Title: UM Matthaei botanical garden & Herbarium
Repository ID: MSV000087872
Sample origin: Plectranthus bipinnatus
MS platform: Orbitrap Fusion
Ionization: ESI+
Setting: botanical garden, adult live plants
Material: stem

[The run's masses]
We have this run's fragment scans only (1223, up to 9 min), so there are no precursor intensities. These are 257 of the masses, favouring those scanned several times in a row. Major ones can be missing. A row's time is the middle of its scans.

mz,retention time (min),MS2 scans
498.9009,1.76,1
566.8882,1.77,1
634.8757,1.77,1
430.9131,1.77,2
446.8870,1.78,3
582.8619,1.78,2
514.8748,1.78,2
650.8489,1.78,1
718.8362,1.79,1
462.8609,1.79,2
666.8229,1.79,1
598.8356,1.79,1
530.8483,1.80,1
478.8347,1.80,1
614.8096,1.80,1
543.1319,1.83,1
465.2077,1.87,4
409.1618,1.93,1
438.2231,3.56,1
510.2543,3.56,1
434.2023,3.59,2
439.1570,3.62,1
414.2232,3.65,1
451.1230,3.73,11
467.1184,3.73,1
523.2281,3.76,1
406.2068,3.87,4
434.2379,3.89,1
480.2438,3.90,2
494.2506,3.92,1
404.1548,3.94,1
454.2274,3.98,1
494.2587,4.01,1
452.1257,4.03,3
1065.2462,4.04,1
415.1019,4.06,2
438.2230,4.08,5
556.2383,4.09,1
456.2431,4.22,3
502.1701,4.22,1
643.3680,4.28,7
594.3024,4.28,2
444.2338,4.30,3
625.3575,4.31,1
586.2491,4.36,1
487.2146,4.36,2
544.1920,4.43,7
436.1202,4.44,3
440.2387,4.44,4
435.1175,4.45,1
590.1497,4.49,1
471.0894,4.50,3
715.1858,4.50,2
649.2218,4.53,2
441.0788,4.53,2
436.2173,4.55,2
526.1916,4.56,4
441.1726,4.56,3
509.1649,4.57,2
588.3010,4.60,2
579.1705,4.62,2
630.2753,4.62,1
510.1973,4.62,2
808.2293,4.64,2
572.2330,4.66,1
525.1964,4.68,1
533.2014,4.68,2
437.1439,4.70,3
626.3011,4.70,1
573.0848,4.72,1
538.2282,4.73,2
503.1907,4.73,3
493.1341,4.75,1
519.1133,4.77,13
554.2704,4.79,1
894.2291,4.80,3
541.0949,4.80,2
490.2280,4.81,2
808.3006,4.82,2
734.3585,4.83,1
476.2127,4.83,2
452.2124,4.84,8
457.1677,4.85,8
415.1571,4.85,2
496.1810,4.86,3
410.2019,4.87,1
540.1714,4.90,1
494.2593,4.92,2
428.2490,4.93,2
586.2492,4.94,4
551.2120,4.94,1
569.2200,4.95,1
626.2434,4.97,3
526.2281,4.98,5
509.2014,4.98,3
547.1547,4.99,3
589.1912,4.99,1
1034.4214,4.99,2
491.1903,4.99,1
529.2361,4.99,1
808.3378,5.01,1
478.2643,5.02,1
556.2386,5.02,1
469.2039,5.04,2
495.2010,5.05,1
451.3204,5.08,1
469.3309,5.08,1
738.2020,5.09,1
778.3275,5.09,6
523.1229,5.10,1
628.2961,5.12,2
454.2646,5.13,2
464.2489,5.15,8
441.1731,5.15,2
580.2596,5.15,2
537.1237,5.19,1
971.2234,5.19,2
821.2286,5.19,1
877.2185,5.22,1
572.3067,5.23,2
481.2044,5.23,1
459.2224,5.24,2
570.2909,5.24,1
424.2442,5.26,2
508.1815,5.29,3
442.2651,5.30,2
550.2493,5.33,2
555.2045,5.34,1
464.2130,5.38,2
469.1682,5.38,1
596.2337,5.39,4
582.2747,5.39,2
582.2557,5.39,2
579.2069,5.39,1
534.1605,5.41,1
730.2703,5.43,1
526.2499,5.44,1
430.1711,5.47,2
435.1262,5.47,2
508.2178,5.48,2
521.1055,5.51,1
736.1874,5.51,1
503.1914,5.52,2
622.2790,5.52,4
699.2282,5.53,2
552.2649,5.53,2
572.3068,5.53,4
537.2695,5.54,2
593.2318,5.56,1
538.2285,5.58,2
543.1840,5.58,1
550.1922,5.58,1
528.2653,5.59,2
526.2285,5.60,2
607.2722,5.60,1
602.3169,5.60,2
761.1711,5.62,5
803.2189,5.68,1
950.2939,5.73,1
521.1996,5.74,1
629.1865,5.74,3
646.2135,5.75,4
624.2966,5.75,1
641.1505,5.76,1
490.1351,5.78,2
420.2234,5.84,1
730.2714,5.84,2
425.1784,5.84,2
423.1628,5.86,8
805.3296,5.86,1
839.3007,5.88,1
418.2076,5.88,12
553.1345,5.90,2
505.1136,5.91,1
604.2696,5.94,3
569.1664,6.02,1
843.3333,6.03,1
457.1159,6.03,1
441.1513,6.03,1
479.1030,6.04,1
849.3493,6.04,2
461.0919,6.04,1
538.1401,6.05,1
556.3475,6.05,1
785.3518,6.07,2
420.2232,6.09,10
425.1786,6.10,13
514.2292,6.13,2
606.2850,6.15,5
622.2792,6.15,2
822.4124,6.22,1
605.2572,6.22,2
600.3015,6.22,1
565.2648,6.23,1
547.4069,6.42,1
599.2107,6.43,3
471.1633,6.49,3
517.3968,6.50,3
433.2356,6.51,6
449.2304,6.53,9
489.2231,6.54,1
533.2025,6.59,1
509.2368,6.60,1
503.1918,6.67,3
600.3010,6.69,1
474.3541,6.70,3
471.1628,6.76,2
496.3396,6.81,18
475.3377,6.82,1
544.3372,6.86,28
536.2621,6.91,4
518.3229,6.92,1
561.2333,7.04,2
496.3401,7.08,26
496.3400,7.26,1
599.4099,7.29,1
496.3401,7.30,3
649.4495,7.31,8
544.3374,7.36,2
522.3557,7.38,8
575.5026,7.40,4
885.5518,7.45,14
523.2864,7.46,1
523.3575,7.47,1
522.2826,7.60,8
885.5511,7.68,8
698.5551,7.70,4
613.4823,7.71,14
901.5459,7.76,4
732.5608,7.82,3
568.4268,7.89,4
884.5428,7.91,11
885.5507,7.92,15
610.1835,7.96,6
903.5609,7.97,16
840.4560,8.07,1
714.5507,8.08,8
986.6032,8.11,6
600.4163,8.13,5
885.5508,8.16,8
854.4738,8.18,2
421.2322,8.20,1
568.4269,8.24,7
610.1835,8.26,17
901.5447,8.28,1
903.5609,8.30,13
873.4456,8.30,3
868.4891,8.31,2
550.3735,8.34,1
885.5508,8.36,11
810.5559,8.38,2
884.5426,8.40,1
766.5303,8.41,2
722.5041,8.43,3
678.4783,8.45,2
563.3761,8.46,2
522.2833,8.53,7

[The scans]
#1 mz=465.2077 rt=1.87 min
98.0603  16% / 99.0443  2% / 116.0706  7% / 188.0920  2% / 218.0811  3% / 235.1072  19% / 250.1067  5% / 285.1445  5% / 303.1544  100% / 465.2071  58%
[M+H]+ of C19H32N2O11; a weak lead is COC1=C(NC(CCC(N)=O)COC2OC(CO)C(O)C(O)C2O)CC(O)(CO)CC1=O or something close to it.
Structure candidates for C19H32N2O11 [M+H]+, most likely first: COC1=C(NC(CCC(N)=O)COC2OC(CO)C(O)C(O)C2O)CC(O)(CO)CC1=O: 0.38; COC1=C(NC(CCC(N)=O)COC2C(CO)OC(O)C(O)C2O)CC(O)(CO)CC1=O: 0.18; COC1=C(NC(CO)CCC(N)=O)CC(CO)(OC2C(CO)OC(O)C(O)C2O)CC1=O: 0.03; something else: 0.41
Fragment ions: m/z 98.0603 C5H8NO+; m/z 116.0706 C5H10NO2+; m/z 235.1072 C12H15N2O3+; m/z 250.1067 C13H16NO4+; m/z 285.1445 C13H21N2O5+; m/z 303.1544 C13H23N2O6+; m/z 465.2071 C19H33N2O11+ precursor

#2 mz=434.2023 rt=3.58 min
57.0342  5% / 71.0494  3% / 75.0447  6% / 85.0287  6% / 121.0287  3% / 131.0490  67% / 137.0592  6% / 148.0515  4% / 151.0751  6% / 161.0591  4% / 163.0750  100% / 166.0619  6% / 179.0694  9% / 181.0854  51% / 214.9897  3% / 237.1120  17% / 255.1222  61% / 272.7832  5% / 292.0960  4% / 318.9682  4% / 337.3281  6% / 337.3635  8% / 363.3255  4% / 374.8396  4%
[M+NH4]+ of C19H28O10; a weak lead is COc1cc(C=CCO)ccc1OC(CO)COC1OC(CO)C(O)C(O)C1O or something close to it.
Structure candidates for C19H28O10 [M+NH4]+, most likely first: COc1cc(C=CCO)ccc1OC(CO)COC1OC(CO)C(O)C(O)C1O: 0.28; COc1cc(C=CCOC(CO)COC2OC(CO)C(O)C(O)C2O)ccc1O: 0.13; something else: 0.59
Fragment ions: m/z 57.0342 C3H5O+; m/z 75.0447 C3H7O2+; m/z 85.0287 C4H5O2+; m/z 131.0490 C9H7O+; m/z 137.0592 C8H9O2+; m/z 151.0751 C9H11O2+; m/z 161.0591 C10H9O2+; m/z 163.0750 C10H11O2+; m/z 179.0694 C10H11O3+; m/z 181.0854 C10H13O3+; m/z 237.1120 C13H17O4+; m/z 255.1222 C13H19O5+

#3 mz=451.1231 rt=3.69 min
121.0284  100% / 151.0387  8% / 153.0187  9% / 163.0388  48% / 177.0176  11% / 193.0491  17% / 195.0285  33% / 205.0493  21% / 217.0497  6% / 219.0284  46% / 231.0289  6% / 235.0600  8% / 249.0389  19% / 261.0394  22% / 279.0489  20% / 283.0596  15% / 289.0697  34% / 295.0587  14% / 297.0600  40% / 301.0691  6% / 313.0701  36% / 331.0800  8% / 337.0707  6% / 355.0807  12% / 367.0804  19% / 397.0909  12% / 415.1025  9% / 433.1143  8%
[M+H]+ of C21H22O11; best candidate, uncertain: 6C-glucosyl-2-hydroxynaringenin, O=C(CC(=O)c1c(O)cc(O)c(C2OC(CO)C(O)C(O)C2O)c1O)c1ccc(O)cc1.
Structure candidates for C21H22O11 [M+H]+, most likely first: 6C-glucosyl-2-hydroxynaringenin, O=C(CC(=O)c1c(O)cc(O)c(C2OC(CO)C(O)C(O)C2O)c1O)c1ccc(O)cc1: 0.55; O=C1CC(O)(c2ccc(O)cc2)Oc2c1c(O)cc(O)c2C1OC(CO)C(O)C(O)C1O: 0.05; something else: 0.40
Fragment ions: m/z 121.0284 C7H5O2+; m/z 151.0387 C8H7O3+; m/z 153.0187 C7H5O4+; m/z 163.0388 C9H7O3+; m/z 177.0176 C9H5O4+; m/z 193.0491 C10H9O4+; m/z 195.0285 C9H7O5+; m/z 205.0493 C11H9O4+; m/z 217.0497 C12H9O4+; m/z 219.0284 C11H7O5+; m/z 231.0289 C12H7O5+; m/z 235.0600 C12H11O5+; m/z 249.0389 C12H9O6+; m/z 261.0394 C13H9O6+; m/z 279.0489 C13H11O7+; m/z 283.0596 C16H11O5+; m/z 289.0697 C15H13O6+; m/z 297.0600 C13H13O8+; m/z 313.0701 C17H13O6+; m/z 331.0800 C17H15O7+; m/z 337.0707 C19H13O6+; m/z 355.0807 C19H15O7+; m/z 367.0804 C20H15O7+; m/z 397.0909 C21H17O8+ (3 H2O lost); m/z 415.1025 C21H19O9+ (2 H2O lost)

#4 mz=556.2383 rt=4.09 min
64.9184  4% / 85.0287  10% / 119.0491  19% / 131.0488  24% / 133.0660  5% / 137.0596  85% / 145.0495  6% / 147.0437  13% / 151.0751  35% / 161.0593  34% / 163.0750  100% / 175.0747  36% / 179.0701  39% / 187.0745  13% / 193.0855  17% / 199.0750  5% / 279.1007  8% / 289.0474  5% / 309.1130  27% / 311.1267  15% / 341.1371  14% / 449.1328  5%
[M+NH4]+ of C26H34O12; a weak lead is COc1cc(C(OC2OC(CO)C(O)C(O)C2O)C(CO)Oc2ccc(C=CCO)cc2OC)ccc1O or something close to it.
Fragment ions: m/z 85.0287 C4H5O2+; m/z 119.0491 C8H7O+; m/z 131.0488 C9H7O+; m/z 137.0596 C8H9O2+; m/z 145.0495 C6H9O4+; m/z 147.0437 C9H7O2+; m/z 151.0751 C9H11O2+; m/z 161.0593 C10H9O2+; m/z 163.0750 C10H11O2+; m/z 175.0747 C11H11O2+; m/z 179.0701 C10H11O3+; m/z 187.0745 C12H11O2+; m/z 193.0855 C11H13O3+; m/z 199.0750 C13H11O2+; m/z 279.1007 C18H15O3+

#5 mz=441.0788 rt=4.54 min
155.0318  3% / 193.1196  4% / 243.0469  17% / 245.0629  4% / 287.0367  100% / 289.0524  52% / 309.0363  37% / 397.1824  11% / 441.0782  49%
[M+Na]+ of C20H18O10; probably Juglanin, O=c1c(OC2OC(CO)C(O)C2O)c(-c2ccc(O)cc2)oc2cc(O)cc(O)c12 or a near isomer.
Structure candidates for C20H18O10 [M+Na]+, most likely first: Juglanin, O=c1c(OC2OC(CO)C(O)C2O)c(-c2ccc(O)cc2)oc2cc(O)cc(O)c12: 0.17; something else: 0.83
Fragment ions: m/z 243.0469 C8H12NaO7+; m/z 287.0367 C9H12NaO9+; m/z 309.0363 C15H10NaO6+; m/z 441.0782 C20H18NaO10+ precursor

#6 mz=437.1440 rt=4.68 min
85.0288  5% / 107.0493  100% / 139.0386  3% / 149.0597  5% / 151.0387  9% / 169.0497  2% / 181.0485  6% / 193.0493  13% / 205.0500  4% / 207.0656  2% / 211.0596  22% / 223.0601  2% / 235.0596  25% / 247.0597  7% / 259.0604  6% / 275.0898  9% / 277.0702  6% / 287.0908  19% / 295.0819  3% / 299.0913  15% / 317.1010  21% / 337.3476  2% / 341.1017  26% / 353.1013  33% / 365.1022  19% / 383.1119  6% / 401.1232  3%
[M+H]+ of C21H24O10; probably Nothofagin, O=C(CCc1ccc(O)cc1)c1c(O)cc(O)c(C2OC(CO)C(O)C(O)C2O)c1O or a near isomer. Class: Linear 1,3-diarylpropanoids.
Structure candidates for C21H24O10 [M+H]+, most likely first: Nothofagin, O=C(CCc1ccc(O)cc1)c1c(O)cc(O)c(C2OC(CO)C(O)C(O)C2O)c1O: 0.47; Phloridzin, O=C(CCc1ccc(O)cc1)c1c(O)cc(O)cc1OC1OC(CO)C(O)C(O)C1O: 0.03; something else: 0.50
Fragment ions: m/z 85.0288 C4H5O2+; m/z 107.0493 C7H7O+; m/z 149.0597 C9H9O2+; m/z 151.0387 C8H7O3+; m/z 181.0485 C9H9O4+; m/z 193.0493 C10H9O4+; m/z 211.0596 C10H11O5+; m/z 235.0596 C12H11O5+; m/z 247.0597 C13H11O5+; m/z 259.0604 C14H11O5+; m/z 277.0702 C14H13O6+; m/z 287.0908 C16H15O5+; m/z 299.0913 C17H15O5+; m/z 317.1010 C17H17O6+; m/z 341.1017 C19H17O6+; m/z 353.1013 C20H17O6+; m/z 365.1022 C21H17O6+; m/z 383.1119 C21H19O7+ (3 H2O lost)

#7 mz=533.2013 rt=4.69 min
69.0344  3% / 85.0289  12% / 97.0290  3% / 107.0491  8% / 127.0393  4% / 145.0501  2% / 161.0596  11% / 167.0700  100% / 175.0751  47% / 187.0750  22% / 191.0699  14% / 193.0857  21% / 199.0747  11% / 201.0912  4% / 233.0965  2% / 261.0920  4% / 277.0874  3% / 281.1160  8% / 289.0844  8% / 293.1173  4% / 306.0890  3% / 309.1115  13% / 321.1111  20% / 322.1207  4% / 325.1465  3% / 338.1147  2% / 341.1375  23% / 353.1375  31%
[M+H-H2O]+ of C27H34O12; a weak lead is COc1cc(C2Oc3c(OC)cc(C=CCO)cc3C2COC2OC(CO)C(O)C(O)C2O)cc(OC)c1O or something close to it. Class: 2-arylbenzofuran flavonoids.
Fragment ions: m/z 85.0289 C4H5O2+; m/z 107.0491 C7H7O+; m/z 161.0596 C10H9O2+; m/z 167.0700 C9H11O3+; m/z 175.0751 C11H11O2+; m/z 187.0750 C12H11O2+; m/z 191.0699 C11H11O3+; m/z 193.0857 C11H13O3+; m/z 199.0747 C13H11O2+; m/z 201.0912 C13H13O2+; m/z 281.1160 C18H17O3+; m/z 293.1173 C19H17O3+; m/z 309.1115 C19H17O4+; m/z 321.1111 C20H17O4+; m/z 341.1375 C20H21O5+; m/z 353.1375 C21H21O5+

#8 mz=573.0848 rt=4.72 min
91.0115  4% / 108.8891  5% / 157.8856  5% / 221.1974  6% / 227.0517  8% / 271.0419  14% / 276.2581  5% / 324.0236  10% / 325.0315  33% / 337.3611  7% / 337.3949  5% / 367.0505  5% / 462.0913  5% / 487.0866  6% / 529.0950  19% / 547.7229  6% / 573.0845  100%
[M+Na]+ of C24H22O15; a weak lead is Quercetin 3-O-malonylglucoside, O=C(O)CC(=O)OCC1OC(Oc2c(-c3ccc(O)c(O)c3)oc3cc(O)cc(O)c3c2=O)C(O)C(O)C1O or something close to it. Class: Flavonoids.
Fragment ions: m/z 227.0517 C8H12NaO6+; m/z 271.0419 C9H12NaO8+; m/z 324.0236 C15H9NaO7+•; m/z 325.0315 C15H10NaO7+; m/z 367.0505 C12H15O13+; m/z 487.0866 C23H19O12+ (CH3NaO3 lost); m/z 529.0950 C23H22NaO13+ (CO2 lost); m/z 573.0845 C24H22NaO15+ precursor

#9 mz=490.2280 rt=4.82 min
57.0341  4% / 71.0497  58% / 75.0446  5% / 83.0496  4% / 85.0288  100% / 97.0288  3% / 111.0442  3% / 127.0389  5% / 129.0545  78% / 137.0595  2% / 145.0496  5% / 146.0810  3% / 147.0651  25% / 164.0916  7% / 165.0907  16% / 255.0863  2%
[M+NH4]+ of C22H32O11; a weak lead is Eugenol rutinoside, C=CCc1ccc(OC2OC(COC3OC(C)C(O)C(O)C3O)C(O)C(O)C2O)c(OC)c1 or something close to it.
Structure candidates for C22H32O11 [M+NH4]+, most likely first: Eugenol rutinoside, C=CCc1ccc(OC2OC(COC3OC(C)C(O)C(O)C3O)C(O)C(O)C2O)c(OC)c1: 0.35; something else: 0.65
Fragment ions: m/z 57.0341 C3H5O+; m/z 71.0497 C4H7O+; m/z 75.0446 C3H7O2+; m/z 83.0496 C5H7O+; m/z 85.0288 C4H5O2+; m/z 127.0389 C6H7O3+; m/z 129.0545 C6H9O3+; m/z 145.0496 C6H9O4+; m/z 147.0651 C6H11O4+; m/z 164.0916 C6H14NO4+; m/z 165.0907 C10H13O2+

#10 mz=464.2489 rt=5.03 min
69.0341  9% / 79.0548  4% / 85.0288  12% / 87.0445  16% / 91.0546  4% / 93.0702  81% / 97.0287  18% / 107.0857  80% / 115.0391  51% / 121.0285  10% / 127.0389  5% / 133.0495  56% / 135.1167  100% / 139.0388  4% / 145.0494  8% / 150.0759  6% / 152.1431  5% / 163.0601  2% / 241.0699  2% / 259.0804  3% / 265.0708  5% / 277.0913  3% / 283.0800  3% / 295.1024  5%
C21H34O10, [M+NH4]+, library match (level 2). SMILES CC1(C)C2CC=C(COC3OC(COC4OCC(O)(CO)C4O)C(O)C(O)C3O)C1C2 No standard was run, so an isomer is possible. Belongs to Prenol lipids.
Fragment ions: m/z 69.0341 C4H5O+; m/z 79.0548 C6H7+; m/z 85.0288 C4H5O2+; m/z 87.0445 C4H7O2+; m/z 93.0702 C7H9+; m/z 97.0287 C5H5O2+; m/z 107.0857 C8H11+; m/z 115.0391 C5H7O3+; m/z 127.0389 C6H7O3+; m/z 133.0495 C5H9O4+; m/z 135.1167 C10H15+; m/z 145.0494 C6H9O4+; m/z 150.0759 C5H12NO4+; m/z 163.0601 C6H11O5+; m/z 241.0699 C11H13O6+; m/z 259.0804 C11H15O7+; m/z 277.0913 C11H17O8+; m/z 295.1024 C11H19O9+

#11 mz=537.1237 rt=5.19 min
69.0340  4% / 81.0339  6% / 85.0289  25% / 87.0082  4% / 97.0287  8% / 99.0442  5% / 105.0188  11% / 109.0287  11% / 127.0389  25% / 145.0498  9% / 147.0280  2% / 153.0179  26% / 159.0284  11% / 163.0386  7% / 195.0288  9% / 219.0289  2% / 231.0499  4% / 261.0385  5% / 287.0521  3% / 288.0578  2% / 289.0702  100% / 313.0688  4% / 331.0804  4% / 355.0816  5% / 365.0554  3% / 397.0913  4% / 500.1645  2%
[M+H]+ of C24H24O14; a weak lead is O=C(O)CC(=O)OCC1OC(Oc2cc(O)c3c(c2)OC(c2ccc(O)c(O)c2)CC3=O)C(O)C(O)C1O or something close to it. Class: Flavonoids.
Structure candidates for C24H24O14 [M+H]+, most likely first: O=C(O)CC(=O)OCC1OC(Oc2cc(O)c3c(c2)OC(c2ccc(O)c(O)c2)CC3=O)C(O)C(O)C1O: 0.38; O=C(O)CC(=O)OCC1OC(Oc2cc(O)cc3c2C(=O)CC(c2ccc(O)c(O)c2)O3)C(O)C(O)C1O (in silico): 0.06; something else: 0.56
Fragment ions: m/z 69.0340 C4H5O+; m/z 81.0339 C5H5O+; m/z 85.0289 C4H5O2+; m/z 87.0082 C3H3O3+; m/z 97.0287 C5H5O2+; m/z 99.0442 C5H7O2+; m/z 105.0188 C3H5O4+; m/z 109.0287 C6H5O2+; m/z 127.0389 C6H7O3+; m/z 145.0498 C6H9O4+; m/z 153.0179 C7H5O4+; m/z 159.0284 C6H7O5+; m/z 163.0386 C9H7O3+; m/z 195.0288 C9H7O5+; m/z 261.0385 C13H9O6+; m/z 289.0702 C15H13O6+; m/z 355.0816 C19H15O7+; m/z 397.0913 C21H17O8+

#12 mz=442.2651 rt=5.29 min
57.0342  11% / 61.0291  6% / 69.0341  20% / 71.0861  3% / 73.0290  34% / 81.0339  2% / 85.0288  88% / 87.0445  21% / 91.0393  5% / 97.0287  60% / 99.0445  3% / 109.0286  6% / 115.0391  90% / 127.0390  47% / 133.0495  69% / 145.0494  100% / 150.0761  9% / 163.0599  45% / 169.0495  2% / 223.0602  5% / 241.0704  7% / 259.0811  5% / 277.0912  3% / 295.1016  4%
[M+NH4]+, C19H36O10, CCCCCCCCOC1OC(COC2OCC(O)C(O)C2O)C(O)C(O)C1O, 2-octoxy-6-[[(2S,3R,4S,5R)-3,4,5-trihydroxyoxan-2-yl]oxymethyl]oxane-3,4,5-triol [level 2] A positional isomer or stereoisomer could give the same spectrum. (Fatty Acyls).
Fragment ions: m/z 57.0342 C3H5O+; m/z 61.0291 C2H5O2+; m/z 69.0341 C4H5O+; m/z 73.0290 C3H5O2+; m/z 81.0339 C5H5O+; m/z 85.0288 C4H5O2+; m/z 87.0445 C4H7O2+; m/z 91.0393 C3H7O3+; m/z 97.0287 C5H5O2+; m/z 99.0445 C5H7O2+; m/z 109.0286 C6H5O2+; m/z 115.0391 C5H7O3+; m/z 127.0390 C6H7O3+; m/z 133.0495 C5H9O4+; m/z 145.0494 C6H9O4+; m/z 150.0761 C5H12NO4+; m/z 163.0599 C6H11O5+; m/z 223.0602 C11H11O5+; m/z 241.0704 C11H13O6+

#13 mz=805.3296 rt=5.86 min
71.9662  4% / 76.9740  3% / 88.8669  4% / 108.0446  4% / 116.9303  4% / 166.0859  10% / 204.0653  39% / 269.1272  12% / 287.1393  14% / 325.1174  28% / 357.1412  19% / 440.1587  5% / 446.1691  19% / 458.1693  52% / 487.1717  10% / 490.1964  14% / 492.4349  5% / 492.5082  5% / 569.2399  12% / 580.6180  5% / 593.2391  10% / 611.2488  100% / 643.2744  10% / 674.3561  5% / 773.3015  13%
Formula C41H48N4O13, ion [M+H]+. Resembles Ep-PxB-5 (C=CC1=C(C)C(=Cc2[nH]c(C3c4[nH]c(Cc5[nH]c(C=O)c(C)c5CCOC5OC(CO)C(O)C(O)C5O)c(C)c4C(=O)C3C(=O)OC)c(CCC(=O)O)c2C)NC1=O) but not peak for peak; possibly an isomer.
Fragment ions: m/z 166.0859 C9H12NO2+; m/z 204.0653 C11H10NO3+; m/z 287.1393 C16H19N2O3+; m/z 325.1174 C18H17N2O4+; m/z 446.1691 C22H26N2O8+•; m/z 458.1693 C26H24N3O5+; m/z 487.1717 C24H27N2O9+; m/z 490.1964 C27H28N3O6+; m/z 569.2399 C32H33N4O6+; m/z 773.3015 C40H45N4O12+ (CH4O lost)

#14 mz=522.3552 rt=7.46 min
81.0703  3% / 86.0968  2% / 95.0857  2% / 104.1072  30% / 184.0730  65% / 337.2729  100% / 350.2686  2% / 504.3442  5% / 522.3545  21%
Lipid: LPC 18:1 (C26H52NO7P, [M+H]+). Double-bond position and branching are not determined.
Fragment ions: m/z 104.1072 C5H14NO+; m/z 184.0730 C5H15NO4P+; m/z 337.2729 C21H37O3+; m/z 504.3442 C26H51NO6P+ (H2O lost); m/z 522.3545 C26H53NO7P+ precursor

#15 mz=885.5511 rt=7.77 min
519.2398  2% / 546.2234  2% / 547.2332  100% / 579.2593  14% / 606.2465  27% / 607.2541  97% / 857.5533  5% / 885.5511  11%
[M+H]+ of C55H72N4O6; a weak lead is Pheophytin-b, C=Cc1c(C)c2cc3nc(c4c5[nH]c(cc6nc(cc1[nH]2)C(C=O)=C6CC)c(C)c5C(=O)C4C(=O)OC)C(CCC(=O)OCC=C(C)CCCC(C)CCCC(C)CCCC(C)C)C3C or something close to it. Class: Tetrapyrroles and derivatives.
Fragment ions: m/z 547.2332 C33H31N4O4+; m/z 579.2593 C34H35N4O5+; m/z 606.2465 C35H34N4O6+•; m/z 607.2541 C35H35N4O6+; m/z 885.5511 C55H73N4O6+ precursor

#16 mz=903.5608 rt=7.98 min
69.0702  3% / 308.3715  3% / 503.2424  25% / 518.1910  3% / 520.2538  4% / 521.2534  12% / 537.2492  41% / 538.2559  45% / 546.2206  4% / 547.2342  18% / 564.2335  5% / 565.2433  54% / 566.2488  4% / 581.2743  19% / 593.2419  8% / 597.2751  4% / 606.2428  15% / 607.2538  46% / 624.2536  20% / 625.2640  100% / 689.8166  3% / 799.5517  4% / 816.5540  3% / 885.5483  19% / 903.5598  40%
[M+H]+ of C55H74N4O7; a weak lead is C=Cc1c(C)c2cc3nc(c4c5nc(cc6[nH]c(cc1[nH]2)c(C)c6CC)C(C)=C5C(=O)OC4(O)C(=O)OC)C(CCC(=O)OCC=C(C)CCCC(C)CCCC(C)CCCC(C)C)C3C or something close to it. Class: Tetrapyrroles and derivatives.
Fragment ions: m/z 537.2492 C32H33N4O4+; m/z 538.2559 C29H36N3O7+; m/z 547.2342 C33H31N4O4+; m/z 565.2433 C33H33N4O5+; m/z 581.2743 C34H37N4O5+; m/z 607.2538 C35H35N4O6+; m/z 625.2640 C35H37N4O7+; m/z 903.5598 C55H75N4O7+ precursor

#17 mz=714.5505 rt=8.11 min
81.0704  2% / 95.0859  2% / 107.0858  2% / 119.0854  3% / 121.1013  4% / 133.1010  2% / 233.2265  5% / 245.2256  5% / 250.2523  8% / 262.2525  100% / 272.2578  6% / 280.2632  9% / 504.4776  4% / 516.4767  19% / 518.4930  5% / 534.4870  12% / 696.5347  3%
A weak lead: HexCer 34:2;O3, C40H75NO9, [M+H]+.
Fragment ions: m/z 233.2265 C17H29+; m/z 245.2256 C18H29+; m/z 250.2523 C17H32N+; m/z 262.2525 C18H32N+; m/z 272.2578 C16H34NO2+; m/z 280.2632 C18H34NO+; m/z 504.4776 C33H62NO2+; m/z 516.4767 C34H62NO2+; m/z 518.4930 C34H64NO2+; m/z 534.4870 C34H64NO3+

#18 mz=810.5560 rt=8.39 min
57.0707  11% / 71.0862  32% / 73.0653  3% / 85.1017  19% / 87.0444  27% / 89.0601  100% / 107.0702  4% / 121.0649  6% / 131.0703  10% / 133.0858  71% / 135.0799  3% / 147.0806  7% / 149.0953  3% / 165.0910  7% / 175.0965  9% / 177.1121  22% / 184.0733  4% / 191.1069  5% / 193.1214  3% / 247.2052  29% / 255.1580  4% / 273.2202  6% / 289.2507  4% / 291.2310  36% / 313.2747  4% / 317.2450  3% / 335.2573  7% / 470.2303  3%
[M+NH4]+ of C41H76O14; a weak lead is CCCCCCCCCc1ccc(OCCOCCOCCOCCOCCOCCOCCOCCOCCOCCOCCOCCOCCO)cc1 or something close to it.
Structure candidates for C41H76O14 [M+NH4]+, most likely first: CCCCCCCCCc1ccc(OCCOCCOCCOCCOCCOCCOCCOCCOCCOCCOCCOCCOCCO)cc1: 0.23; CCCCCCC(C)(C)c1ccc(OCCOCCOCCOCCOCCOCCOCCOCCOCCOCCOCCOCCOCCO)cc1: 0.05; CCC(C)CCC(CC)c1ccc(OCCOCCOCCOCCOCCOCCOCCOCCOCCOCCOCCOCCOCCO)cc1: 0.05; CCCCCC(C)(CC)c1ccc(OCCOCCOCCOCCOCCOCCOCCOCCOCCOCCOCCOCCOCCO)cc1: 0.03; something else: 0.64
Fragment ions: m/z 57.0707 C4H9+; m/z 71.0862 C5H11+; m/z 85.1017 C6H13+; m/z 87.0444 C4H7O2+; m/z 89.0601 C4H9O2+; m/z 107.0702 C4H11O3+; m/z 121.0649 C8H9O+; m/z 131.0703 C6H11O3+; m/z 133.0858 C6H13O3+; m/z 147.0806 C10H11O+; m/z 165.0910 C10H13O2+; m/z 175.0965 C8H15O4+; m/z 177.1121 C8H17O4+; m/z 191.1069 C12H15O2+; m/z 247.2052 C17H27O+; m/z 273.2202 C19H29O+; m/z 291.2310 C19H31O2+; m/z 335.2573 C21H35O3+

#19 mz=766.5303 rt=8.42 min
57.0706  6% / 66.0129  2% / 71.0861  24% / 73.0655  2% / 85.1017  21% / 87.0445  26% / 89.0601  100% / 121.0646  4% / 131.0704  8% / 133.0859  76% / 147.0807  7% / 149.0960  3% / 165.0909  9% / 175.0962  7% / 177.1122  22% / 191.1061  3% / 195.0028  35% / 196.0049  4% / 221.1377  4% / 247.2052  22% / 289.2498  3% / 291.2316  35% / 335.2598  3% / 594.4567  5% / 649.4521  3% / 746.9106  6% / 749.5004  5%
[M+NH4]+ of C39H72O13; a weak lead is CCCCCCCCCc1ccc(OCCOCCOCCOCCOCCOCCOCCOCCOCCOCCOCCOCCO)cc1 or something close to it. Class: Phenol ethers.
Structure candidates for C39H72O13 [M+NH4]+, most likely first: CCCCCCCCCc1ccc(OCCOCCOCCOCCOCCOCCOCCOCCOCCOCCOCCOCCO)cc1: 0.34; CCCCCCC(C)(C)c1ccc(OCCOCCOCCOCCOCCOCCOCCOCCOCCOCCOCCOCCO)cc1: 0.10; CCC(C)CCC(CC)c1ccc(OCCOCCOCCOCCOCCOCCOCCOCCOCCOCCOCCOCCO)cc1: 0.06; CCCCC(CCCC)c1ccc(OCCOCCOCCOCCOCCOCCOCCOCCOCCOCCOCCOCCO)cc1: 0.03; something else: 0.47
Fragment ions: m/z 57.0706 C4H9+; m/z 71.0861 C5H11+; m/z 85.1017 C6H13+; m/z 87.0445 C4H7O2+; m/z 89.0601 C4H9O2+; m/z 121.0646 C8H9O+; m/z 131.0704 C6H11O3+; m/z 133.0859 C6H13O3+; m/z 147.0807 C10H11O+; m/z 165.0909 C10H13O2+; m/z 175.0962 C8H15O4+; m/z 177.1122 C8H17O4+; m/z 247.2052 C17H27O+; m/z 291.2316 C19H31O2+; m/z 594.4567 C31H64NO9+

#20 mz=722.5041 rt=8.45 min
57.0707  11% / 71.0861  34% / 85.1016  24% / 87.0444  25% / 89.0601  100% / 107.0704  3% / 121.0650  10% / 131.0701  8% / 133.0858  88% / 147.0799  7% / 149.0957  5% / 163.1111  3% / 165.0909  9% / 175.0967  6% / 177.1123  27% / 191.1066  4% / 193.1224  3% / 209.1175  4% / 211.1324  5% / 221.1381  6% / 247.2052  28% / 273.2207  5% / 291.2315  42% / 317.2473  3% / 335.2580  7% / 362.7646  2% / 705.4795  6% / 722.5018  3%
[M+NH4]+ of C37H68O12; a weak lead is CCCCCCCCCc1ccc(OCCOCCOCCOCCOCCOCCOCCOCCOCCOCCOCCO)cc1 or something close to it. Class: Phenol ethers.
Structure candidates for C37H68O12 [M+NH4]+, most likely first: CCCCCCCCCc1ccc(OCCOCCOCCOCCOCCOCCOCCOCCOCCOCCOCCO)cc1: 0.37; CCCCCCC(C)(C)c1ccc(OCCOCCOCCOCCOCCOCCOCCOCCOCCOCCOCCO)cc1: 0.11; CCC(C)CCC(CC)c1ccc(OCCOCCOCCOCCOCCOCCOCCOCCOCCOCCOCCO)cc1: 0.06; something else: 0.46
Fragment ions: m/z 57.0707 C4H9+; m/z 71.0861 C5H11+; m/z 85.1016 C6H13+; m/z 87.0444 C4H7O2+; m/z 89.0601 C4H9O2+; m/z 121.0650 C8H9O+; m/z 131.0701 C6H11O3+; m/z 133.0858 C6H13O3+; m/z 147.0799 C10H11O+; m/z 149.0957 C10H13O+; m/z 165.0909 C10H13O2+; m/z 175.0967 C8H15O4+; m/z 177.1123 C8H17O4+; m/z 191.1066 C12H15O2+; m/z 211.1324 C12H19O3+; m/z 221.1381 C10H21O5+; m/z 247.2052 C17H27O+; m/z 273.2207 C19H29O+; m/z 291.2315 C19H31O2+; m/z 335.2580 C21H35O3+; m/z 705.4795 C37H69O12+ (NH3 lost); m/z 722.5018 C37H72NO12+ precursor

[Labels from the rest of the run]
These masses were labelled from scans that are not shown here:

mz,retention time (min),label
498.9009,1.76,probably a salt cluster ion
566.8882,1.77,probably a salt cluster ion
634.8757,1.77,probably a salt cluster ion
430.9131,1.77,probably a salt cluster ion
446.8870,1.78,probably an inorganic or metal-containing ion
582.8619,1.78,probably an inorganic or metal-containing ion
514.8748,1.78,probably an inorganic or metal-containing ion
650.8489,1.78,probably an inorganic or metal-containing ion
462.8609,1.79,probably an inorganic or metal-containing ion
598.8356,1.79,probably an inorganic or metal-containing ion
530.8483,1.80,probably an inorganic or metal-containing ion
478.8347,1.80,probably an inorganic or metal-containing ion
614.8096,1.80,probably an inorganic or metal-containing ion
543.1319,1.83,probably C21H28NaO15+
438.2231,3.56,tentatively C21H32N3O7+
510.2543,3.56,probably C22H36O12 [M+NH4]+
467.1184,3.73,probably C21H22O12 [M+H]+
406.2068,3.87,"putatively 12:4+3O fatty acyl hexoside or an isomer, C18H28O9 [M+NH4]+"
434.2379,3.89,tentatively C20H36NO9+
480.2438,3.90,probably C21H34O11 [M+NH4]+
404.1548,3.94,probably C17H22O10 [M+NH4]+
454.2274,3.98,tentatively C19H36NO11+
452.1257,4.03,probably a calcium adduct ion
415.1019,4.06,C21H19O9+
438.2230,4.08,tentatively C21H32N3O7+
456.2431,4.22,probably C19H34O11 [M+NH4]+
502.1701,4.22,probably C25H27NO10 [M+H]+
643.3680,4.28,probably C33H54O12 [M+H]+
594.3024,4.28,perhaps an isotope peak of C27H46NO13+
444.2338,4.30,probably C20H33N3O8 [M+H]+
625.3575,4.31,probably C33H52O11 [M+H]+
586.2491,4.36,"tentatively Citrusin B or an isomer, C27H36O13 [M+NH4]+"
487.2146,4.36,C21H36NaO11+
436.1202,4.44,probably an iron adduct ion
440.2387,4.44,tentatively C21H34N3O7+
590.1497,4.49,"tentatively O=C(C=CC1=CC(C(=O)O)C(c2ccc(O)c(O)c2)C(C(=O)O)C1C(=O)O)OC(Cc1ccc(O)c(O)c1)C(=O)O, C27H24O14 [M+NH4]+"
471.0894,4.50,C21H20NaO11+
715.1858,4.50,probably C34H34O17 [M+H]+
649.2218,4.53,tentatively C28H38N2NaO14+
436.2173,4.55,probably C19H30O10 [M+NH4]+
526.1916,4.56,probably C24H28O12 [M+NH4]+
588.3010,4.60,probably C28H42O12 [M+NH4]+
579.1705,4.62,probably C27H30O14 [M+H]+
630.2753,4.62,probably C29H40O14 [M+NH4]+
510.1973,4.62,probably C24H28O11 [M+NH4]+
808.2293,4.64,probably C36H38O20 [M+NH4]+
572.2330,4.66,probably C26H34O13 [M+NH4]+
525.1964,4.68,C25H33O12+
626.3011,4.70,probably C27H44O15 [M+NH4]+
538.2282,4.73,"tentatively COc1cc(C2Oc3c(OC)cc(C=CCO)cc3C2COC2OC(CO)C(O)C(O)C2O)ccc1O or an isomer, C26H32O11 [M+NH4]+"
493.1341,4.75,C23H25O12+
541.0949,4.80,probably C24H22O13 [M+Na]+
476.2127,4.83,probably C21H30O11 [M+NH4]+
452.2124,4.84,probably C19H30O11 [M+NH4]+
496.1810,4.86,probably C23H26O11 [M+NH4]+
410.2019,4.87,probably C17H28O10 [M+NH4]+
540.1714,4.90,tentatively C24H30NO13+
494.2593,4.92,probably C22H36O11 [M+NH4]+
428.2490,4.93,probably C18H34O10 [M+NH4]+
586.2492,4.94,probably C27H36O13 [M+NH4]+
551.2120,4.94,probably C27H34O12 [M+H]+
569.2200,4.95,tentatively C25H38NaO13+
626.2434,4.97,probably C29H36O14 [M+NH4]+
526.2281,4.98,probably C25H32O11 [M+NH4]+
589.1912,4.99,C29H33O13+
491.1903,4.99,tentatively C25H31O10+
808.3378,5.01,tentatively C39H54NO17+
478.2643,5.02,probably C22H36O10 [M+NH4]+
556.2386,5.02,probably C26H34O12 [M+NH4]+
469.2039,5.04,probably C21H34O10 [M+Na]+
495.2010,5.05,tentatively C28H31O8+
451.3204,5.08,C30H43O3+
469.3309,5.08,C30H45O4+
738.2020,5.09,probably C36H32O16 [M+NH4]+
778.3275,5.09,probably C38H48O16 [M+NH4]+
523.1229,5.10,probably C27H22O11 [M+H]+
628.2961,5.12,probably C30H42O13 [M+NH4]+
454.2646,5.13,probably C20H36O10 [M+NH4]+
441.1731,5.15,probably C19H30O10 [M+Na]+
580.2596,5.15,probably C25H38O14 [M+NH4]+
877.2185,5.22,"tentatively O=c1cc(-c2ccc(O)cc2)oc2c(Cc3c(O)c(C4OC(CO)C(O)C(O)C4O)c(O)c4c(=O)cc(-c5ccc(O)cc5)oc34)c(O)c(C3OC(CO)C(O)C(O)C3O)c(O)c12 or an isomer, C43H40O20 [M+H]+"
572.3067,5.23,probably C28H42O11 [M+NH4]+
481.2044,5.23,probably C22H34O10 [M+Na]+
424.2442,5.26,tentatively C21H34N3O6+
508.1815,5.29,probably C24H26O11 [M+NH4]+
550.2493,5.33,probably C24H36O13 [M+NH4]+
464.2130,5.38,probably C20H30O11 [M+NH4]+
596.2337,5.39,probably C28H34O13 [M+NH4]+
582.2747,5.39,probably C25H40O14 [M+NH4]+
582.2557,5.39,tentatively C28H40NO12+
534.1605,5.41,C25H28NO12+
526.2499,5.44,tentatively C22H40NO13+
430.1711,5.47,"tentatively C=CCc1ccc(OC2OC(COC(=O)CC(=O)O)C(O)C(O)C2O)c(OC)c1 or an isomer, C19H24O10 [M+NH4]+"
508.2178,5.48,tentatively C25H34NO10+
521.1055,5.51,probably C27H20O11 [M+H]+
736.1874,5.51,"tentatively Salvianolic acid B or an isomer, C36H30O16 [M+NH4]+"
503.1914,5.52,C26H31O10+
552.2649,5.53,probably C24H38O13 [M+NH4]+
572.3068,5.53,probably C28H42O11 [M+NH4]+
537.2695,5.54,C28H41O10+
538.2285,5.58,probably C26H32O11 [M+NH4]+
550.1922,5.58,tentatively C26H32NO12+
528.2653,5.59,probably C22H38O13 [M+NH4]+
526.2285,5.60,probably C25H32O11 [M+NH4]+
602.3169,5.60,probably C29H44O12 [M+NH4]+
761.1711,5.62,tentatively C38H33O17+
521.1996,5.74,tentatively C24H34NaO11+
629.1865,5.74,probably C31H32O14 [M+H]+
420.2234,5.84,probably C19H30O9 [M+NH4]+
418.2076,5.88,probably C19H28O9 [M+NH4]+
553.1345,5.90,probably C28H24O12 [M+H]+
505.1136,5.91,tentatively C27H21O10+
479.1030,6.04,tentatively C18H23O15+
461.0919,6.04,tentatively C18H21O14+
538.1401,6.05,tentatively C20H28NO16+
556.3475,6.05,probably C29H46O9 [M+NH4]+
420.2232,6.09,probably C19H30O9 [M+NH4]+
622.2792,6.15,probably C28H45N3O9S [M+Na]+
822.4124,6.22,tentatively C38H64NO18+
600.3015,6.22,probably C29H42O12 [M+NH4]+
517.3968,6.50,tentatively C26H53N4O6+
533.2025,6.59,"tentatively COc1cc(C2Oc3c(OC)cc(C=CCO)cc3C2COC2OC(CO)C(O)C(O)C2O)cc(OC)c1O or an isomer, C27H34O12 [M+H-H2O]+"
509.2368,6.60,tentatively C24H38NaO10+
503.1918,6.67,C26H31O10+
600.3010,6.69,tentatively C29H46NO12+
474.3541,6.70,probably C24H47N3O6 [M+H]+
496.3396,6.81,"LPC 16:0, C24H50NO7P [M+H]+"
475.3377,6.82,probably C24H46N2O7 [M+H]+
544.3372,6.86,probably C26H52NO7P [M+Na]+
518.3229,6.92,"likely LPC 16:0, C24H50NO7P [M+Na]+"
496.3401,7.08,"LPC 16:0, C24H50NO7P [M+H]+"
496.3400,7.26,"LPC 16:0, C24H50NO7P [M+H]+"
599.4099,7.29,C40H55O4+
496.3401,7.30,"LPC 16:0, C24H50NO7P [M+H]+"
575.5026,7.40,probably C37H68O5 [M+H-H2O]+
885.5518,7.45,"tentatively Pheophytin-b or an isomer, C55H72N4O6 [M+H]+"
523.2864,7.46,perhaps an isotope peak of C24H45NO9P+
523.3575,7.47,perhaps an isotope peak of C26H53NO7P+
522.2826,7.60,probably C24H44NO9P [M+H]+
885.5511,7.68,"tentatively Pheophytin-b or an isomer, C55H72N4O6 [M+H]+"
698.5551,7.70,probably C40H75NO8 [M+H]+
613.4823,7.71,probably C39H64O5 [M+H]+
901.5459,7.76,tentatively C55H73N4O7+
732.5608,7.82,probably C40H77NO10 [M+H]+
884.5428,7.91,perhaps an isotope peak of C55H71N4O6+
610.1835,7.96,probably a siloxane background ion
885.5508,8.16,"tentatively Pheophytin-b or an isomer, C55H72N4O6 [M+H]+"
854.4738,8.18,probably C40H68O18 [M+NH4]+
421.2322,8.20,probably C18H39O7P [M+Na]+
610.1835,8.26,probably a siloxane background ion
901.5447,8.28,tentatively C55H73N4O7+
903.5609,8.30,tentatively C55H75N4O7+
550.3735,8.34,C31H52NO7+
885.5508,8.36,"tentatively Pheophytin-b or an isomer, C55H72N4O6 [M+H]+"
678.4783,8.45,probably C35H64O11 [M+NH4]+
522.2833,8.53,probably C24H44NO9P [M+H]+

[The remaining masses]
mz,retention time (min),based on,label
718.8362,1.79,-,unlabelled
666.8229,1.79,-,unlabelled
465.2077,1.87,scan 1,"tentatively COC1=C(NC(CCC(N)=O)COC2OC(CO)C(O)C(O)C2O)CC(O)(CO)CC1=O or an isomer, C19H32N2O11 [M+H]+"
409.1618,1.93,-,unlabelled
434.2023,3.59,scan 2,"tentatively COc1cc(C=CCO)ccc1OC(CO)COC1OC(CO)C(O)C(O)C1O or an isomer, C19H28O10 [M+NH4]+"
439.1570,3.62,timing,probably [M+Na]+ of the molecule that gives 434.2023 (tentatively COc1cc(C=CCO)ccc1OC(CO)COC1OC(CO)C(O)C(O)C1O or an isomer)
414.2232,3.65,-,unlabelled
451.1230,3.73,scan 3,"tentatively 6C-glucosyl-2-hydroxynaringenin, C21H22O11 [M+H]+"
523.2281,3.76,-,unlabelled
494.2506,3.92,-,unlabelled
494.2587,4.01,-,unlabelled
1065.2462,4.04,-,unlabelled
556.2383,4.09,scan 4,"tentatively COc1cc(C(OC2OC(CO)C(O)C(O)C2O)C(CO)Oc2ccc(C=CCO)cc2OC)ccc1O or an isomer, C26H34O12 [M+NH4]+"
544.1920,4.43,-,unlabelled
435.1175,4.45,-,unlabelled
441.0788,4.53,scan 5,"likely Juglanin or an isomer, C20H18O10 [M+Na]+"
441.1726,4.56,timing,probably [M+Na]+ of the molecule that gives 436.2173 (C19H30O10)
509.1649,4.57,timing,probably [M+H]+ of the molecule that gives 526.1916 (C24H28O12)
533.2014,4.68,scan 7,"tentatively COc1cc(C2Oc3c(OC)cc(C=CCO)cc3C2COC2OC(CO)C(O)C(O)C2O)cc(OC)c1O or an isomer, C27H34O12 [M+H-H2O]+"
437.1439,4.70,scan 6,"likely Nothofagin or an isomer, C21H24O10 [M+H]+"
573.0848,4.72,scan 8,"tentatively Quercetin 3-O-malonylglucoside or an isomer, C24H22O15 [M+Na]+"
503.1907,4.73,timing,probably [M+H-H2O]+ of the molecule that gives 538.2282 (C26H32O11)
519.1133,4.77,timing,probably [M+H]+ of the molecule that gives 541.0949 (C24H22O13)
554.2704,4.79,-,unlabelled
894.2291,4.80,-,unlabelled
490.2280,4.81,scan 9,"tentatively Eugenol rutinoside or an isomer, C22H32O11 [M+NH4]+"
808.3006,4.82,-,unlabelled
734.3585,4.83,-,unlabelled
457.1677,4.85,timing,probably [M+Na]+ of the molecule that gives 452.2124 (C19H30O11)
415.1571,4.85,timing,probably [M+Na]+ of the molecule that gives 410.2019 (C17H28O10)
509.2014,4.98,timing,probably [M+H]+ of the molecule that gives 526.2281 (C25H32O11)
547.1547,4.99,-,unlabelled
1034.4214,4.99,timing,probably [2M+NH4]+ of the molecule that gives 526.2281 (C25H32O11)
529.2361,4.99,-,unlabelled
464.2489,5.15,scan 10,"putatively CC1(C)C2CC=C(COC3OC(COC4OCC(O)(CO)C4O)C(O)C(O)C3O)C1C2 or an isomer, C21H34O10 [M+NH4]+"
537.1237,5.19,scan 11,"tentatively O=C(O)CC(=O)OCC1OC(Oc2cc(O)c3c(c2)OC(c2ccc(O)c(O)c2)CC3=O)C(O)C(O)C1O or an isomer, C24H24O14 [M+H]+"
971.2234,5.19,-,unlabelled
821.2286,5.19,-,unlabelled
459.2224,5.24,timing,probably [M+H]+ of the molecule that gives 481.2044 (C22H34O10)
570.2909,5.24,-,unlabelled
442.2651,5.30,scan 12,"putatively 2-octoxy-6-[[(2S,3R,4S,5R)-3,4,5-trihydroxyoxan-2-yl]oxymethyl]oxane-3,4,5-triol or an isomer, C19H36O10 [M+NH4]+"
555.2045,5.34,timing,probably [M+Na]+ of the molecule that gives 550.2493 (C24H36O13)
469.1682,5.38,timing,probably [M+Na]+ of the molecule that gives 464.2130 (C20H30O11)
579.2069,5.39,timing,probably [M+H]+ of the molecule that gives 596.2337 (C28H34O13)
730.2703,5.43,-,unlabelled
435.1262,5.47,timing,probably [M+Na]+ of the molecule that gives 430.1711 (C19H24O10)
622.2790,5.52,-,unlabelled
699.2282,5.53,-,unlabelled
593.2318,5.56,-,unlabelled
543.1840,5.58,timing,probably [M+Na]+ of the molecule that gives 538.2285 (C26H32O11)
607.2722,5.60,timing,probably [M+Na]+ of the molecule that gives 602.3169 (C29H44O12)
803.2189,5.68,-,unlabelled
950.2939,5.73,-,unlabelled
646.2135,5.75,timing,probably [M+NH4]+ of the molecule that gives 629.1865 (C31H32O14)
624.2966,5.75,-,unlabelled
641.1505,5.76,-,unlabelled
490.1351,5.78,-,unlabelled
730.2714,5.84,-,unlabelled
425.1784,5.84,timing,probably [M+Na]+ of the molecule that gives 420.2234 (C19H30O9)
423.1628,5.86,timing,probably [M+Na]+ of the molecule that gives 418.2076 (C19H28O9)
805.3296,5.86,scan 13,"tentatively Ep-PxB-5 or an isomer, C41H48N4O13 [M+H]+"
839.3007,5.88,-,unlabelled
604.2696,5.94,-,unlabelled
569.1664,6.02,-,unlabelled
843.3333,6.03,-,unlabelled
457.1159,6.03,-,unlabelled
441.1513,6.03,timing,probably [M+K]+ of the molecule that gives 420.2232 (C19H30O9)
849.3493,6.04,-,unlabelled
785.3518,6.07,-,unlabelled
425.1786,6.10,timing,probably [M+Na]+ of the molecule that gives 420.2232 (C19H30O9)
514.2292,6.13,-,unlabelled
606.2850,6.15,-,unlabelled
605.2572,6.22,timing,probably [M+Na]+ of the molecule that gives 600.3015 (C29H42O12)
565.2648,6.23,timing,probably [M+H-H2O]+ of the molecule that gives 600.3015 (C29H42O12)
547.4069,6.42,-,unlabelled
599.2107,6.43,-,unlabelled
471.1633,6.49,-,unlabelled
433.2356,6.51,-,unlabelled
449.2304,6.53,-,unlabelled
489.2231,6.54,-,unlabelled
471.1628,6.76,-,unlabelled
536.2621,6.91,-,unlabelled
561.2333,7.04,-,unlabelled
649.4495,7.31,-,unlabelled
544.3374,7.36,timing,probably [M+Na]+ of the molecule that gives 522.3557 (LPC 18:1)
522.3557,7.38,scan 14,"LPC 18:1, C26H52NO7P [M+H]+"
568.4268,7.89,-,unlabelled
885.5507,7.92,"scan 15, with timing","tentatively Pheophytin-b or an isomer, C55H72N4O6 [M+H]+, though it may just be [M+H-H2O]+ of the molecule that gives 903.5609 (C55H74N4O7)"
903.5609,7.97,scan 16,"tentatively C=Cc1c(C)c2cc3nc(c4c5nc(cc6[nH]c(cc1[nH]2)c(C)c6CC)C(C)=C5C(=O)OC4(O)C(=O)OC)C(CCC(=O)OCC=C(C)CCCC(C)CCCC(C)CCCC(C)C)C3C or an isomer, C55H74N4O7 [M+H]+"
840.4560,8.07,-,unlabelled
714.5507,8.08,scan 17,"tentatively HexCer 34:2;O3, C40H75NO9 [M+H]+"
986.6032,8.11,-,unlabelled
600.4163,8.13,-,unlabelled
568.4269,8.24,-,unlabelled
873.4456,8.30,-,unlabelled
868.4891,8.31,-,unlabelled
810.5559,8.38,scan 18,"tentatively CCCCCCCCCc1ccc(OCCOCCOCCOCCOCCOCCOCCOCCOCCOCCOCCOCCOCCO)cc1 or an isomer, C41H76O14 [M+NH4]+, usually a lab contaminant"
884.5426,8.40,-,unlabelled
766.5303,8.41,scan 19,"tentatively CCCCCCCCCc1ccc(OCCOCCOCCOCCOCCOCCOCCOCCOCCOCCOCCOCCO)cc1 or an isomer, C39H72O13 [M+NH4]+, usually a lab contaminant"
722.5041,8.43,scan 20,"tentatively CCCCCCCCCc1ccc(OCCOCCOCCOCCOCCOCCOCCOCCOCCOCCOCCO)cc1 or an isomer, C37H68O12 [M+NH4]+, usually a lab contaminant"
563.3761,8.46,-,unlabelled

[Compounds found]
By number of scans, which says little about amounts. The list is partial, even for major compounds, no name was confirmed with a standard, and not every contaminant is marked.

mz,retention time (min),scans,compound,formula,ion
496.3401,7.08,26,LPC 16:0,C24H50NO7P,[M+H]+
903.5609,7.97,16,tentatively C=Cc1c(C)c2cc3nc(c4c5nc(cc6[nH]c(cc1[nH]2)c(C)c6CC)C(C)=C5C(=O)OC4(O)C(=O)OC)C(CCC(=O)OCC=C(C)CCCC(C)CCCC(C)CCCC(C)C)C3C or an isomer,C55H74N4O7,[M+H]+
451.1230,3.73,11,tentatively 6C-glucosyl-2-hydroxynaringenin,C21H22O11,[M+H]+
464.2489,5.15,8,putatively CC1(C)C2CC=C(COC3OC(COC4OCC(O)(CO)C4O)C(O)C(O)C3O)C1C2 or an isomer,C21H34O10,[M+NH4]+
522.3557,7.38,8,LPC 18:1,C26H52NO7P,[M+H]+
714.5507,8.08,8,tentatively HexCer 34:2;O3,C40H75NO9,[M+H]+
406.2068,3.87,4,putatively 12:4+3O fatty acyl hexoside or an isomer,C18H28O9,[M+NH4]+
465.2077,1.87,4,tentatively COC1=C(NC(CCC(N)=O)COC2OC(CO)C(O)C(O)C2O)CC(O)(CO)CC1=O or an isomer,C19H32N2O11,[M+H]+
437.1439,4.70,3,likely Nothofagin or an isomer,C21H24O10,[M+H]+
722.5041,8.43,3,"tentatively CCCCCCCCCc1ccc(OCCOCCOCCOCCOCCOCCOCCOCCOCCOCCOCCO)cc1 or an isomer, usually a lab contaminant",C37H68O12,[M+NH4]+
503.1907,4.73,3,tentatively COc1cc(C2Oc3c(OC)cc(C=CCO)cc3C2COC2OC(CO)C(O)C(O)C2O)ccc1O or an isomer,C26H32O11,probably [M+H-H2O]+
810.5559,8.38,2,"tentatively CCCCCCCCCc1ccc(OCCOCCOCCOCCOCCOCCOCCOCCOCCOCCOCCOCCOCCO)cc1 or an isomer, usually a lab contaminant",C41H76O14,[M+NH4]+
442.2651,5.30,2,"putatively 2-octoxy-6-[[(2S,3R,4S,5R)-3,4,5-trihydroxyoxan-2-yl]oxymethyl]oxane-3,4,5-triol or an isomer",C19H36O10,[M+NH4]+
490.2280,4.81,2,tentatively Eugenol rutinoside or an isomer,C22H32O11,[M+NH4]+
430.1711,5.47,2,tentatively C=CCc1ccc(OC2OC(COC(=O)CC(=O)O)C(O)C(O)C2O)c(OC)c1 or an isomer,C19H24O10,[M+NH4]+
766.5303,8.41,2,"tentatively CCCCCCCCCc1ccc(OCCOCCOCCOCCOCCOCCOCCOCCOCCOCCOCCOCCO)cc1 or an isomer, usually a lab contaminant",C39H72O13,[M+NH4]+
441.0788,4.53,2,likely Juglanin or an isomer,C20H18O10,[M+Na]+
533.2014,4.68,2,tentatively COc1cc(C2Oc3c(OC)cc(C=CCO)cc3C2COC2OC(CO)C(O)C(O)C2O)cc(OC)c1O or an isomer,C27H34O12,[M+H-H2O]+
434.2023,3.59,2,tentatively COc1cc(C=CCO)ccc1OC(CO)COC1OC(CO)C(O)C(O)C1O or an isomer,C19H28O10,[M+NH4]+
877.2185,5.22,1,tentatively O=c1cc(-c2ccc(O)cc2)oc2c(Cc3c(O)c(C4OC(CO)C(O)C(O)C4O)c(O)c4c(=O)cc(-c5ccc(O)cc5)oc34)c(O)c(C3OC(CO)C(O)C(O)C3O)c(O)c12 or an isomer,C43H40O20,[M+H]+
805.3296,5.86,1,tentatively Ep-PxB-5 or an isomer,C41H48N4O13,[M+H]+
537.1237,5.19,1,tentatively O=C(O)CC(=O)OCC1OC(Oc2cc(O)c3c(c2)OC(c2ccc(O)c(O)c2)CC3=O)C(O)C(O)C1O or an isomer,C24H24O14,[M+H]+
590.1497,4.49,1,tentatively O=C(C=CC1=CC(C(=O)O)C(c2ccc(O)c(O)c2)C(C(=O)O)C1C(=O)O)OC(Cc1ccc(O)c(O)c1)C(=O)O,C27H24O14,[M+NH4]+
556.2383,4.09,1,tentatively COc1cc(C(OC2OC(CO)C(O)C(O)C2O)C(CO)Oc2ccc(C=CCO)cc2OC)ccc1O or an isomer,C26H34O12,[M+NH4]+
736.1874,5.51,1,tentatively Salvianolic acid B or an isomer,C36H30O16,[M+NH4]+
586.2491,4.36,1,tentatively Citrusin B or an isomer,C27H36O13,[M+NH4]+
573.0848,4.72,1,tentatively Quercetin 3-O-malonylglucoside or an isomer,C24H22O15,[M+Na]+